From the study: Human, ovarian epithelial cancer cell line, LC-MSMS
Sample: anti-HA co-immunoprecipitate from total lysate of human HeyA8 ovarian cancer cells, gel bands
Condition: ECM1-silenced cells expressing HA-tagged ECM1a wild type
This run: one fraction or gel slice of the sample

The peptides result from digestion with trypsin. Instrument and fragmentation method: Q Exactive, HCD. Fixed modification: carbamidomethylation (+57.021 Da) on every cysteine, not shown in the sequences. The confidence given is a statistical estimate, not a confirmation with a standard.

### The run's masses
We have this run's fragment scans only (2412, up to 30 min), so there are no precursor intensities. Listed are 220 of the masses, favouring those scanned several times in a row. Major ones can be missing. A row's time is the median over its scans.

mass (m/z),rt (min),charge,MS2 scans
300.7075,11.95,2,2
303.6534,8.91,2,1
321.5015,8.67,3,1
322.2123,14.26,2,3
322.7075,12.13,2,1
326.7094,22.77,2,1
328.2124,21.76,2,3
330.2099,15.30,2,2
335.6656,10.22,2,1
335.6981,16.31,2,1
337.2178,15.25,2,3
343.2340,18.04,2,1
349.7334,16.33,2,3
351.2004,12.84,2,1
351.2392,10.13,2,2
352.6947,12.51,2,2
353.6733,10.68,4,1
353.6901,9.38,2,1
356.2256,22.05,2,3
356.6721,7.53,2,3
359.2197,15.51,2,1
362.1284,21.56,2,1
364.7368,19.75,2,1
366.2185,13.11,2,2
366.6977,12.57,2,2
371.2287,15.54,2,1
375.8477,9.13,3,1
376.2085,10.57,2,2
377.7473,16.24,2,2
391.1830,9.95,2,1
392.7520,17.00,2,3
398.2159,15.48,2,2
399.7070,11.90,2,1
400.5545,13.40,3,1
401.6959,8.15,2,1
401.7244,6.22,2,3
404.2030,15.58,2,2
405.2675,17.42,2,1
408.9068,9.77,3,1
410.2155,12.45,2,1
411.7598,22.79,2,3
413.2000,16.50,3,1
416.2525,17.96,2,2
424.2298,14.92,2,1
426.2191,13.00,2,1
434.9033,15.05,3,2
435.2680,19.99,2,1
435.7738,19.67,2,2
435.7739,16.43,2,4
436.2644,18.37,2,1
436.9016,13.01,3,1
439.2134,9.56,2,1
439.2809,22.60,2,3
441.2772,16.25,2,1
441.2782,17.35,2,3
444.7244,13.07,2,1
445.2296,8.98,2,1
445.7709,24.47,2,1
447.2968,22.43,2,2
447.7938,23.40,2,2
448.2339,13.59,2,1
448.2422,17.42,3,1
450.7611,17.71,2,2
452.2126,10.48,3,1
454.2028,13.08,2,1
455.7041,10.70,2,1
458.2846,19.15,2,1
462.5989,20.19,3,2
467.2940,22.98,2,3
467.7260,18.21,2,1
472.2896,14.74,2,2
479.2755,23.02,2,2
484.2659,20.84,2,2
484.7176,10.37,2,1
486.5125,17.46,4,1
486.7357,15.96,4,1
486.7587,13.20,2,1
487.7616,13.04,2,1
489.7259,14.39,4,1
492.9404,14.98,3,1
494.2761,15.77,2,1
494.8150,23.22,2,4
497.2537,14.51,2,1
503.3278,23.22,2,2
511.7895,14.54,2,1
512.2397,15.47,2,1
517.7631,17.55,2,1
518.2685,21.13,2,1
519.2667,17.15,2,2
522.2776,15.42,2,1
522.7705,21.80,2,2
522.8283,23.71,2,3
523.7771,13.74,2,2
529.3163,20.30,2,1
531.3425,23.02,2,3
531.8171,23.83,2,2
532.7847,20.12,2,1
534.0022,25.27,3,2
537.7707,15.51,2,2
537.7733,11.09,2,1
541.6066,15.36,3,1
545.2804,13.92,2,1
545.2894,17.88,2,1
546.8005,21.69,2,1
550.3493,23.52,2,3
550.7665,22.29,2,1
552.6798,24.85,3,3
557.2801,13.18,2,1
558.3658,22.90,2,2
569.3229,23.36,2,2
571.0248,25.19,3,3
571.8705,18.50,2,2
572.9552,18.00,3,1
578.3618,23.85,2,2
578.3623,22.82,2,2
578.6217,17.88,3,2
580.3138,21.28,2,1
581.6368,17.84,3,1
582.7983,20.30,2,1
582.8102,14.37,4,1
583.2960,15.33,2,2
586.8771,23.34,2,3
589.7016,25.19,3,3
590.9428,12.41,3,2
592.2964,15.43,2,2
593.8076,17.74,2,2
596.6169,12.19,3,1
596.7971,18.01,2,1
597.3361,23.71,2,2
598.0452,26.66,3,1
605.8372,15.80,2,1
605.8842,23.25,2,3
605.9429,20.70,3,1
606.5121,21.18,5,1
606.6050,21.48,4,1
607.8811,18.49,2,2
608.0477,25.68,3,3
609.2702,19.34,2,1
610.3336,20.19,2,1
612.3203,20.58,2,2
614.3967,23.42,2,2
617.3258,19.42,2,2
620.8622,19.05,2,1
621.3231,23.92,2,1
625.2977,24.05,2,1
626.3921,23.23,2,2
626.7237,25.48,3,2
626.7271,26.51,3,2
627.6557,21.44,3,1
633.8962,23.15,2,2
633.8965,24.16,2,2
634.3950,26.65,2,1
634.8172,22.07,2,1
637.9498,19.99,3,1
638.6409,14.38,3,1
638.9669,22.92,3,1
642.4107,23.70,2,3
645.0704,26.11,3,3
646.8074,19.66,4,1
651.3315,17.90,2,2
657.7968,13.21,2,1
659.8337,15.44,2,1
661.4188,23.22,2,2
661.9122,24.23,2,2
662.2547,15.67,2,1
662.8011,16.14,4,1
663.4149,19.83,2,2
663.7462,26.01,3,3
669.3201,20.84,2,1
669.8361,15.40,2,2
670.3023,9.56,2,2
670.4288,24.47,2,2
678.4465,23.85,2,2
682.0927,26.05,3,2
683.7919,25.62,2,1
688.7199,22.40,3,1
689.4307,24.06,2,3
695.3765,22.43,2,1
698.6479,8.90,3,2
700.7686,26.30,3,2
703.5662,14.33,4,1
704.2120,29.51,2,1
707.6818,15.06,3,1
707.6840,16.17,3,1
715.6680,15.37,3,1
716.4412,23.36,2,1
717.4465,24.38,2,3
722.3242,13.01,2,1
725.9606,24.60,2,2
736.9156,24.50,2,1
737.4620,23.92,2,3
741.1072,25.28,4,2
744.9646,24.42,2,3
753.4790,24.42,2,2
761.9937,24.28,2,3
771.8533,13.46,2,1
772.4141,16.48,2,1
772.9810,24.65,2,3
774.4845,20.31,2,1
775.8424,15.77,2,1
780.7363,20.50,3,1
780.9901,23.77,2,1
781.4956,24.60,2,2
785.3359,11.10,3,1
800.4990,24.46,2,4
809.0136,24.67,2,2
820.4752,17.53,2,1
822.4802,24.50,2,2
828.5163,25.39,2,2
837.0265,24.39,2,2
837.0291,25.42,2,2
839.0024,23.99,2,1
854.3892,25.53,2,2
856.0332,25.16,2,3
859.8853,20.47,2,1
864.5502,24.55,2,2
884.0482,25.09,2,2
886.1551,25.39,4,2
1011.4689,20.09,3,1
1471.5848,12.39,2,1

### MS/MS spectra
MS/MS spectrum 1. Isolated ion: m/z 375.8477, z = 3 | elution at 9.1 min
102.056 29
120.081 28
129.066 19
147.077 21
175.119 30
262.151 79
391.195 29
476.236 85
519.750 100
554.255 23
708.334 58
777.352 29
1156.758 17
Fragment assignments: immonium E (102.056) | a2+ (147.077) | y1+ (175.119) | y2+ (262.151) | y3+ (391.195) | y8++ (476.236) | y9++ (519.750) | y4+ (554.255) | y6+ (708.334)
Putative peptide: SSSRGPYESR
Confidence in the match: high, 99%
Source protein: Hornerin (HRNR, Q86YZ3), a common contaminant

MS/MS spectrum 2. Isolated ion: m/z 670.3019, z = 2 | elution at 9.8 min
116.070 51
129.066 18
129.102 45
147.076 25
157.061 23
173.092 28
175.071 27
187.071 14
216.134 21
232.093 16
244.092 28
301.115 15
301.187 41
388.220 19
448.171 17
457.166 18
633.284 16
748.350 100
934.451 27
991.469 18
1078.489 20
Fragment assignments: y1+ (116.070) | a2+ (147.076) | b2-H2O+ (157.061) | y2+ (173.092) | b2+ (175.071) | int. GE (187.071) | int. SK (216.134) | int. SSG (232.093) | b3-H2O+ (244.092) | y3+ (301.187) | y4+ (388.220) | y8+ (748.350) | y10+ (934.451) | y11+ (991.469) | y12+ (1078.489)
Putative peptide: SSSSGSVGESSSKGP
Confidence in the match: high, 99%
Source protein: Keratin, type I cytoskeletal 10 (KRT10, P13645) (or a close relative), a common contaminant

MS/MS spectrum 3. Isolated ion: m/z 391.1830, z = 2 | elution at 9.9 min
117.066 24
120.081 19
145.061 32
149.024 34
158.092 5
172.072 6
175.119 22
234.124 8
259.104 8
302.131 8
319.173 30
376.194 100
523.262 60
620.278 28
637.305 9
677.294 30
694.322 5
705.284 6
Fragment assignments: a2+ (117.066) | immonium F (120.081) | b2+ (145.061) | y1-NH3+ (158.092) | int. GN (172.072) | y1+ (175.119) | b3+ (259.104) | y3+ (319.173) | y4+ (376.194) | y5+ (523.262) | y6-NH3+ (620.278) | y6+ (637.305) | y7-NH3+ (677.294) | y7+ (694.322)
Putative peptide: SGNFGGSR
Confidence in the match: high, 99%
Source protein: Heterogeneous nuclear ribonucleoproteins A2/B1 (HNRNPA2B1, P22626)

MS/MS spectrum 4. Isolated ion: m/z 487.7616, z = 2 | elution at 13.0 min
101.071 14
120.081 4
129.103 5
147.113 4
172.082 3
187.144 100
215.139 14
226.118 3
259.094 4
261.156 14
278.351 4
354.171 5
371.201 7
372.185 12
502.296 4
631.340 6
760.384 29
Fragment assignments: immonium Q (101.071) | y1-H2O+ (129.103) | y1+ (147.113) | a2+ (187.144) | b2+ (215.139) | int. EE (259.094) | y2+ (261.156) | y3-H2O+ (371.201) | y3-NH3+ (372.185) | y4+ (502.296) | y5+ (631.340) | y6+ (760.384)
Putative peptide: TIEELQNK
Confidence in the match: high, 99%
Source protein: Keratin, type I cytoskeletal 17 (KRT17, Q04695) (or a close relative), a common contaminant

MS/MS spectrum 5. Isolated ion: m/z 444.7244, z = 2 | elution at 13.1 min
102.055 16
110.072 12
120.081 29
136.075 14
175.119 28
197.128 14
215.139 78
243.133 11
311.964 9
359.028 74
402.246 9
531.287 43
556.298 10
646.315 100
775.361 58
Fragment assignments: immonium E (102.055) | y1+ (175.119) | a2+ (215.139) | b2+ (243.133) | y3+ (402.246) | y4+ (531.287) | y5+ (646.315) | y6+ (775.361)
Putative peptide: LEDELNR
Confidence in the match: high, 99%
Source protein: Desmoplakin (DSP, P15924) (or a close relative)

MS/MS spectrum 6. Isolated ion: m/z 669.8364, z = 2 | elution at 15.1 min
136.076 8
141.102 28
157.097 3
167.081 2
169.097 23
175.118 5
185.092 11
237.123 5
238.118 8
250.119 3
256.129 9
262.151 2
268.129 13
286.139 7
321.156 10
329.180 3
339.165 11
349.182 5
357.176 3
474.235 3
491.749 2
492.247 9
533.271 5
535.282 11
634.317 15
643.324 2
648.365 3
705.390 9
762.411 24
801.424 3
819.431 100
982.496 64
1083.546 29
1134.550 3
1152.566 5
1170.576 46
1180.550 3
Fragment assignments: immonium Y (136.076) | a2+ (141.102) | int. PS-CO (157.097) | int. PS-H2O (167.081) | b2+ (169.097) | y1+ (175.118) | int. PS (185.092) | b3-H2O+ (238.118) | b3+ (256.129) | y2+ (262.151) | int. PST-H2O (268.129) | int. PST (286.139) | a4+ (329.180) | b4-H2O+ (339.165) | y3+ (349.182) | b4+ (357.176) | y10++ (491.749) | y11-H2O++ (533.271) | y5+ (535.282) | y13++ (634.317) | y6+ (648.365) | y7+ (705.390) | y8+ (762.411) | y9-H2O+ (801.424) | y9+ (819.431) | y10+ (982.496) | y11+ (1083.546) | y12-H2O+ (1152.566) | y12+ (1170.576)
Putative peptide: APSTYGGGLSVSSR
Confidence in the match: high, 99%
Source protein: Keratin, type I cytoskeletal 16 (KRT16, P08779) (or a close relative), a common contaminant

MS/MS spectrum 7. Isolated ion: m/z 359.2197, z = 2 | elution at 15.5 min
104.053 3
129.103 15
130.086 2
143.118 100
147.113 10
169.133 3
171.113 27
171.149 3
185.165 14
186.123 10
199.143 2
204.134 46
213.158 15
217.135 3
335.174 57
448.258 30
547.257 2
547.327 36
Fragment assignments: immonium M (104.053) | y1-H2O+ (129.103) | y1-NH3+ (130.086) | a2+ (143.118) | y1+ (147.113) | b2+ (171.113) | int. VV-CO (171.149) | int. VL-CO (185.165) | y2-H2O+ (186.123) | int. VV (199.143) | y2+ (204.134) | int. VL (213.158) | y3+ (335.174) | y4+ (448.258) | y5+ (547.327)
Putative peptide: AVVLMGK
Confidence in the match: high, 99%
Source protein: Large ribosomal subunit protein uL10 (RPLP0, P05388)

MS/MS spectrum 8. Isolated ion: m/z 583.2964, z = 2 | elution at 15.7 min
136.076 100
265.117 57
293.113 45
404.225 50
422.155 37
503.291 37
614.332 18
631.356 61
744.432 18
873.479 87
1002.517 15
Fragment assignments: immonium Y (136.076) | a2+ (265.117) | b2+ (293.113) | y4+ (404.225) | b3+ (422.155) | y5+ (503.291) | y6-NH3+ (614.332) | y6+ (631.356) | y7+ (744.432) | y8+ (873.479) | y9+ (1002.517)
Putative peptide: YEELQVTAGR
Confidence in the match: high, 99%
Source protein: Keratin, type II cytoskeletal 6A (KRT6A, P02538) (or a close relative), a common contaminant

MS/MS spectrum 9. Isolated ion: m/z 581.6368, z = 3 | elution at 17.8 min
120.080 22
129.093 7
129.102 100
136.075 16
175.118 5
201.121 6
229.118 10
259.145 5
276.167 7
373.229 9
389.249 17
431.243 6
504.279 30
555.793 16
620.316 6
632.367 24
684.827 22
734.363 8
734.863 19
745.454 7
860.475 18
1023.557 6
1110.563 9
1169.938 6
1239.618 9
Fragment assignments: immonium F (120.080) | immonium Y (136.075) | y1+ (175.118) | int. VE-CO (201.121) | int. VE (229.118) | b2-NH3+ (259.145) | b2+ (276.167) | y6++ (373.229) | y3+ (389.249) | b4+ (504.279) | y9++ (555.793) | b10++ (620.316) | y5+ (632.367) | y11++ (684.827) | y12++ (734.363) | y6+ (745.454) | y7+ (860.475) | y8+ (1023.557) | y9+ (1110.563) | b10+ (1239.618)
Putative peptide: FKVEESYDLKDTLR
Confidence in the match: high, 99%
Source protein: Serpin B3 (SERPINB3, P29508)

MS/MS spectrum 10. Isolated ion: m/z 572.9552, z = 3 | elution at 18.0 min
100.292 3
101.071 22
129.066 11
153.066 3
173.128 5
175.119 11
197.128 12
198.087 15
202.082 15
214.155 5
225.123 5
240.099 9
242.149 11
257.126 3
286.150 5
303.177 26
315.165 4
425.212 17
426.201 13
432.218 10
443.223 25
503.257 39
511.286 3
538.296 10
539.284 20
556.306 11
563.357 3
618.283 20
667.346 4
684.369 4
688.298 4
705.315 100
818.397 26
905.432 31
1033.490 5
Fragment assignments: a1+ (101.071) | y1+ (175.119) | int. SN (202.082) | a2+ (214.155) | b2-NH3+ (225.123) | b2+ (242.149) | int. QQ (257.126) | y2-NH3+ (286.150) | y2+ (303.177) | int. ISN (315.165) | b4-H2O+ (425.212) | b4-NH3+ (426.201) | y3+ (432.218) | b4+ (443.223) | y4+ (503.257) | b5-H2O+ (538.296) | b5-NH3+ (539.284) | b5+ (556.306) | y5+ (618.283) | b6-NH3+ (667.346) | b6+ (684.369) | y6+ (705.315) | y7+ (818.397) | y8+ (905.432) | y9+ (1033.490)
Putative peptide: QISNLQQSISDAEQR
Confidence in the match: high, 99%
Source protein: Keratin, type II cytoskeletal 1 (KRT1, P04264) (or a close relative), a common contaminant

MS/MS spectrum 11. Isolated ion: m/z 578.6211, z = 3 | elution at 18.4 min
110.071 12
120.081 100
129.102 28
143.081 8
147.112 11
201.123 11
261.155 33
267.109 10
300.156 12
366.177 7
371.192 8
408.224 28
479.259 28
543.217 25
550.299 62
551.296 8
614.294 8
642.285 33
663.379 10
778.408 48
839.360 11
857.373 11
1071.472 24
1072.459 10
Fragment assignments: immonium H (110.071) | immonium F (120.081) | y1-H2O+ (129.102) | int. AA (143.081) | y1+ (147.112) | y2+ (261.155) | int. EH (267.109) | int. DIA (300.156) | int. EHV (366.177) | int. DIAA (371.192) | y3+ (408.224) | y4+ (479.259) | b4+ (543.217) | y5+ (550.299) | a5+ (614.294) | b5+ (642.285) | y6+ (663.379) | y7+ (778.408) | b7-H2O+ (839.360) | b7+ (857.373) | b9+ (1071.472)
Putative peptide: FEEHVQSVDIAAFNK
Confidence in the match: high, 99%
Source protein: Elongation factor 1-delta (EEF1D, P29692)

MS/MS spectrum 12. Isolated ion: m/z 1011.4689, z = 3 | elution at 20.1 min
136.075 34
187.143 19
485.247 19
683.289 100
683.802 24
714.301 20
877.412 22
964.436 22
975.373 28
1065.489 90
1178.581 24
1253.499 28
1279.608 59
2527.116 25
Fragment assignments: immonium Y (136.075) | y4+ (485.247) | b7+ (714.301) | y7+ (877.412) | y8+ (964.436) | b9+ (975.373) | y9+ (1065.489) | y10+ (1178.581) | y11+ (1279.608)
Putative peptide: TPQNSADCTYNLSSTLTLTSTQYNSHK
Confidence in the match: fairly high, 90%

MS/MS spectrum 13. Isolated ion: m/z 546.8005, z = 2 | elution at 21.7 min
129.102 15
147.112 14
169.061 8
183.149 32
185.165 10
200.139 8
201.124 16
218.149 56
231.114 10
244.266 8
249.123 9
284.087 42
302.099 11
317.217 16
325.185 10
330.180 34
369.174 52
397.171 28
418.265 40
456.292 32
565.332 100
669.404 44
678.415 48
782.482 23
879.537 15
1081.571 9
Fragment assignments: y1-H2O+ (129.102) | y1+ (147.112) | b2-H2O+ (169.061) | y2-H2O+ (200.139) | y2-NH3+ (201.124) | y2+ (218.149) | int. FT-H2O (231.114) | int. FT (249.123) | b3-H2O+ (284.087) | b3+ (302.099) | y3+ (317.217) | b4-H2O+ (397.171) | y4+ (418.265) | y5+ (565.332) | y6+ (678.415)
Putative peptide: EGDLLFTVAK
Confidence in the match: high, 99%
Source protein: Eukaryotic translation initiation factor 3 subunit I (EIF3I, Q13347)

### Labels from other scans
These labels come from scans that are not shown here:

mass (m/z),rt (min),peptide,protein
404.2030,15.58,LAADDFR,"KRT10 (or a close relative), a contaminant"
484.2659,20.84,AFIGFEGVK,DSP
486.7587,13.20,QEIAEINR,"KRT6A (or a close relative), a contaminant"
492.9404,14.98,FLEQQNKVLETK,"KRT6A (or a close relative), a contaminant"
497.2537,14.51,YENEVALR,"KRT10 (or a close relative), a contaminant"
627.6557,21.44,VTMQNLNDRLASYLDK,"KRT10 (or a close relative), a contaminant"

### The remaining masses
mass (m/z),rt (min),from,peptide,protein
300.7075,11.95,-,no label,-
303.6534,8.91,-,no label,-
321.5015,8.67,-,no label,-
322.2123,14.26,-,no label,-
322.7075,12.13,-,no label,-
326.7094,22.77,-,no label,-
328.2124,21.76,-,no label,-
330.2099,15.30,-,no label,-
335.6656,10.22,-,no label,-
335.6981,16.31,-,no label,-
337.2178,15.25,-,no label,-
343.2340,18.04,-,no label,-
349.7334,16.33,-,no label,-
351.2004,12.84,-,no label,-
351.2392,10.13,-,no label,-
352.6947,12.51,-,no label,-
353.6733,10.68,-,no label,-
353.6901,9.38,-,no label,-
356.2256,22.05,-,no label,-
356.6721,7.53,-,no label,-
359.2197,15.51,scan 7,AVVLMGK,RPLP0
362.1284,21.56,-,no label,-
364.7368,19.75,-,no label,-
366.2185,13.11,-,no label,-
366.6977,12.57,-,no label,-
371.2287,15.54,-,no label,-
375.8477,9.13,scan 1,SSSRGPYESR,"HRNR, a contaminant"
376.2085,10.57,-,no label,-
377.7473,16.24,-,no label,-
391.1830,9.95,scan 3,SGNFGGSR,HNRNPA2B1
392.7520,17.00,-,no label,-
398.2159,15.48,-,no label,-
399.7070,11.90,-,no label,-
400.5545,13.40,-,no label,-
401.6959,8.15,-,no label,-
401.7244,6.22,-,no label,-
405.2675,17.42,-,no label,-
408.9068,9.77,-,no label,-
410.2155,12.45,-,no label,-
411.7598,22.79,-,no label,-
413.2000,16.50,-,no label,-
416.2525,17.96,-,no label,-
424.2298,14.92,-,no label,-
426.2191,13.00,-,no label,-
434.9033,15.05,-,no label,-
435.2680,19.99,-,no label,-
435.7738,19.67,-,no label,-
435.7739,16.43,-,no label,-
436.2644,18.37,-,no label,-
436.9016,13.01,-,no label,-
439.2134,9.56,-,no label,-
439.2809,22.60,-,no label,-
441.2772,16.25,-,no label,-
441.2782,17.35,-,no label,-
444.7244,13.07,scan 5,LEDELNR,DSP (or a close relative)
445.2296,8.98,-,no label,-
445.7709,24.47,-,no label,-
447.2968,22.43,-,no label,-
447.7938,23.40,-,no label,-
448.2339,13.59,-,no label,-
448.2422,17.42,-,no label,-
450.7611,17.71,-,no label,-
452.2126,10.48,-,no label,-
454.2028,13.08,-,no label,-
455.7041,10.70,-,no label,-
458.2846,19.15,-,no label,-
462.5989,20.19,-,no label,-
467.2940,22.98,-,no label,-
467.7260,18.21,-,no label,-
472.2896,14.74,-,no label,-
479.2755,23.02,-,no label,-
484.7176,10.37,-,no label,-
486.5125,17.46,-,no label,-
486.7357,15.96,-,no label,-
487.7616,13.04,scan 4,TIEELQNK,"KRT17 (or a close relative), a contaminant"
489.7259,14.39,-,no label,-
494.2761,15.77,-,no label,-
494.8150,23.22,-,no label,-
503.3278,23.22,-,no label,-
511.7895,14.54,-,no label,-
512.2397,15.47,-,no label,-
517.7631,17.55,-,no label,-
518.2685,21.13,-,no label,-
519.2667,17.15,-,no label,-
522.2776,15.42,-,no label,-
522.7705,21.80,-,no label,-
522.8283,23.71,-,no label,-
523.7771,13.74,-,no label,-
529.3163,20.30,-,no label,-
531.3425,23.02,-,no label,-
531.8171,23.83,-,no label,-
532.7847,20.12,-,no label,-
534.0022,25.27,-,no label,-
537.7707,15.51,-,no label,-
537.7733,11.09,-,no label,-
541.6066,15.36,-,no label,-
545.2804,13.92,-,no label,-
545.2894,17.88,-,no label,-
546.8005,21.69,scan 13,EGDLLFTVAK,EIF3I
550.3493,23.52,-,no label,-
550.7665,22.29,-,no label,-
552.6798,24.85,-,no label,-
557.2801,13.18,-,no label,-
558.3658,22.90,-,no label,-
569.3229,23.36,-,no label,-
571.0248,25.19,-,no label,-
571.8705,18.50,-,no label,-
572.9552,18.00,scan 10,QISNLQQSISDAEQR,"KRT1 (or a close relative), a contaminant"
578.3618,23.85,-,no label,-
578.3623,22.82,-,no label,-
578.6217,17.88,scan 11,FEEHVQSVDIAAFNK,EEF1D
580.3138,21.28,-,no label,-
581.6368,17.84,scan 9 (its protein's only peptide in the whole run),FKVEESYDLKDTLR,SERPINB3 (rests on one peptide)
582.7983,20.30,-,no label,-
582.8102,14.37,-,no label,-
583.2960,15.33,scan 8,YEELQVTAGR,"KRT6A (or a close relative), a contaminant"
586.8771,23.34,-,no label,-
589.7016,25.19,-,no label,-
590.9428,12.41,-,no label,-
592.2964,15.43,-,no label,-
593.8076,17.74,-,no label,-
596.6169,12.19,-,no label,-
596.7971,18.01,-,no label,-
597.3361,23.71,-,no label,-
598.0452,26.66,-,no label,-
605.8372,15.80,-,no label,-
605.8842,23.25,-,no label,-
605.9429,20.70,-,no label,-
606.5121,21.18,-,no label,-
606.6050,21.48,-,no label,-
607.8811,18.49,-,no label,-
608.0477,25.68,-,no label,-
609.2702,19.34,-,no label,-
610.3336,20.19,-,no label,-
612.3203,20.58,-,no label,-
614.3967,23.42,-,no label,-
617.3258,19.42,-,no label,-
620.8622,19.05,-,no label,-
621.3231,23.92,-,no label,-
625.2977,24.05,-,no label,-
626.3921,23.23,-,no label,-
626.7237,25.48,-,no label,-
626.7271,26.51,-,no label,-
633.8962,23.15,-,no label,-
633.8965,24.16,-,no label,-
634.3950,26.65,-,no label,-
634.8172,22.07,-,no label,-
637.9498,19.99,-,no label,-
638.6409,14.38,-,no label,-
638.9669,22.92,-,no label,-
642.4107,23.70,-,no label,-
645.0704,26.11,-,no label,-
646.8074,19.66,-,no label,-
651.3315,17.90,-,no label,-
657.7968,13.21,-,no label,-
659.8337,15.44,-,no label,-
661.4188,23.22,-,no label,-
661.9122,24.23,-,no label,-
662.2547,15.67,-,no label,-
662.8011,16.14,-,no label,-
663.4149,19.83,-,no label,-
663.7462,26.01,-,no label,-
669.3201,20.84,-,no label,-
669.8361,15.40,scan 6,APSTYGGGLSVSSR,"KRT16 (or a close relative), a contaminant"
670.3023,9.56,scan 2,SSSSGSVGESSSKGP,"KRT10 (or a close relative), a contaminant"
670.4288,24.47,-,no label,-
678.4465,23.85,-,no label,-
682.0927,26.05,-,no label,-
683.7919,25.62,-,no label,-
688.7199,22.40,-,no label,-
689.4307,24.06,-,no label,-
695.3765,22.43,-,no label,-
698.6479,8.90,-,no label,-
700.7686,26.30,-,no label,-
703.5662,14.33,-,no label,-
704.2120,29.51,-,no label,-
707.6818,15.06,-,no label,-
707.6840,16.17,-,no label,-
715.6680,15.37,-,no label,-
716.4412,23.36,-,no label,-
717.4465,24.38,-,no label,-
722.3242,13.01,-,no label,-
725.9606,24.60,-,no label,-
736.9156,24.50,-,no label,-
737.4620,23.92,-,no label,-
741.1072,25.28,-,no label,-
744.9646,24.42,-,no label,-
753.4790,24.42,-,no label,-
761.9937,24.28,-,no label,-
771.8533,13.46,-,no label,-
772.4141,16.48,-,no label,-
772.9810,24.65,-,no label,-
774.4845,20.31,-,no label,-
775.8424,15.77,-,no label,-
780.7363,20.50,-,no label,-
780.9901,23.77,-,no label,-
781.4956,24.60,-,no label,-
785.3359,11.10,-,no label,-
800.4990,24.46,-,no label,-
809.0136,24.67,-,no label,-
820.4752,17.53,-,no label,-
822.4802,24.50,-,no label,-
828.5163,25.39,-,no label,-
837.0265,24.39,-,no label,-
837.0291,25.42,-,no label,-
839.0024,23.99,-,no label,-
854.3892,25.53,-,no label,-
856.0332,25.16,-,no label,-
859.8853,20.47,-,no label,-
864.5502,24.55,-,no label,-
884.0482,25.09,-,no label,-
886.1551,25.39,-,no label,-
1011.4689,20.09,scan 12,TPQNSADCTYNLSSTLTLTSTQYNSHK,-
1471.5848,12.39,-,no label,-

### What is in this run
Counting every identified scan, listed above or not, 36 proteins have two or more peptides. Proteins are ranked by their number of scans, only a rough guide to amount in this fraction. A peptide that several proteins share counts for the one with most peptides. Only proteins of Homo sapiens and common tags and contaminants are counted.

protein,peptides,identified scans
"Keratin, type II cytoskeletal 1 (KRT1, P04264), a common contaminant",30,43
"Keratin, type I cytoskeletal 14 (KRT14, P02533), a common contaminant",24,34
"Keratin, type I cytoskeletal 10 (KRT10, P13645), a common contaminant",26,31
"Keratin, type II cytoskeletal 6A (KRT6A, P02538), a common contaminant",27,29
"Desmoplakin (DSP, P15924)",28,28
"Keratin, type I cytoskeletal 16 (KRT16, P08779), a common contaminant",18,24
"Keratin, type I cytoskeletal 9 (KRT9, P35527), a common contaminant",14,16
"Keratin, type II cytoskeletal 5 (KRT5, P13647), a common contaminant",12,13
"Keratin, type I cytoskeletal 17 (KRT17, Q04695), a common contaminant",12,13
"Fructose-bisphosphate aldolase A (ALDOA, P04075)",11,13
"Keratin, type II cytoskeletal 2 epidermal (KRT2, P35908), a common contaminant",9,11
"Trypsin (P00761, Sus scrofa), a common contaminant",8,11
"Heterogeneous nuclear ribonucleoproteins A2/B1 (HNRNPA2B1, P22626)",7,8
"Heterogeneous nuclear ribonucleoproteins C1/C2 (HNRNPC, P07910)",7,7
"Hornerin (HRNR, Q86YZ3), a common contaminant",7,7
"Large ribosomal subunit protein uL10 (RPLP0, P05388)",5,6
"Actin, cytoplasmic 1 (ACTB, P60709) (or a close relative)",5,5
"Junction plakoglobin (JUP, P14923)",5,5
"Transaldolase (TALDO1, P37837)",5,5
"Albumin (ALB, P02768)",5,5
"Desmoglein-1 (DSG1, Q02413), a common contaminant",5,5
"Elongation factor 1-delta (EEF1D, P29692)",4,4
"Eukaryotic translation initiation factor 3 subunit I (EIF3I, Q13347)",4,4
"Heterogeneous nuclear ribonucleoprotein A1 (HNRNPA1, P09651) (or a close relative)",4,4
"DNA repair nuclease/redox regulator APEX1 (APEX1, P27695)",4,4
"Elongation factor 1-alpha 1 (EEF1A1, P68104) (or a close relative)",3,3
"Heterogeneous nuclear ribonucleoprotein H3 (HNRNPH3, P31942)",3,3
"Heterogeneous nuclear ribonucleoprotein A3 (HNRNPA3, P51991)",3,3
"Annexin A2 (ANXA2, P07355)",3,3
"Albumin (ALB, P02769, Bos taurus), a common contaminant",3,3
"Methionine adenosyltransferase 2 subunit beta (MAT2B, Q9NZL9)",2,2
"U5 small nuclear ribonucleoprotein 40 kDa protein (SNRNP40, Q96DI7)",2,2
"Actin-related protein 2/3 complex subunit 1B (ARPC1B, O15143)",2,2
"Protein disulfide-isomerase A6 (PDIA6, Q15084)",2,2
"Myosin-9 (MYH9, P35579)",2,2
"Tubulin alpha-8 chain (TUBA8, Q9NY65)",2,2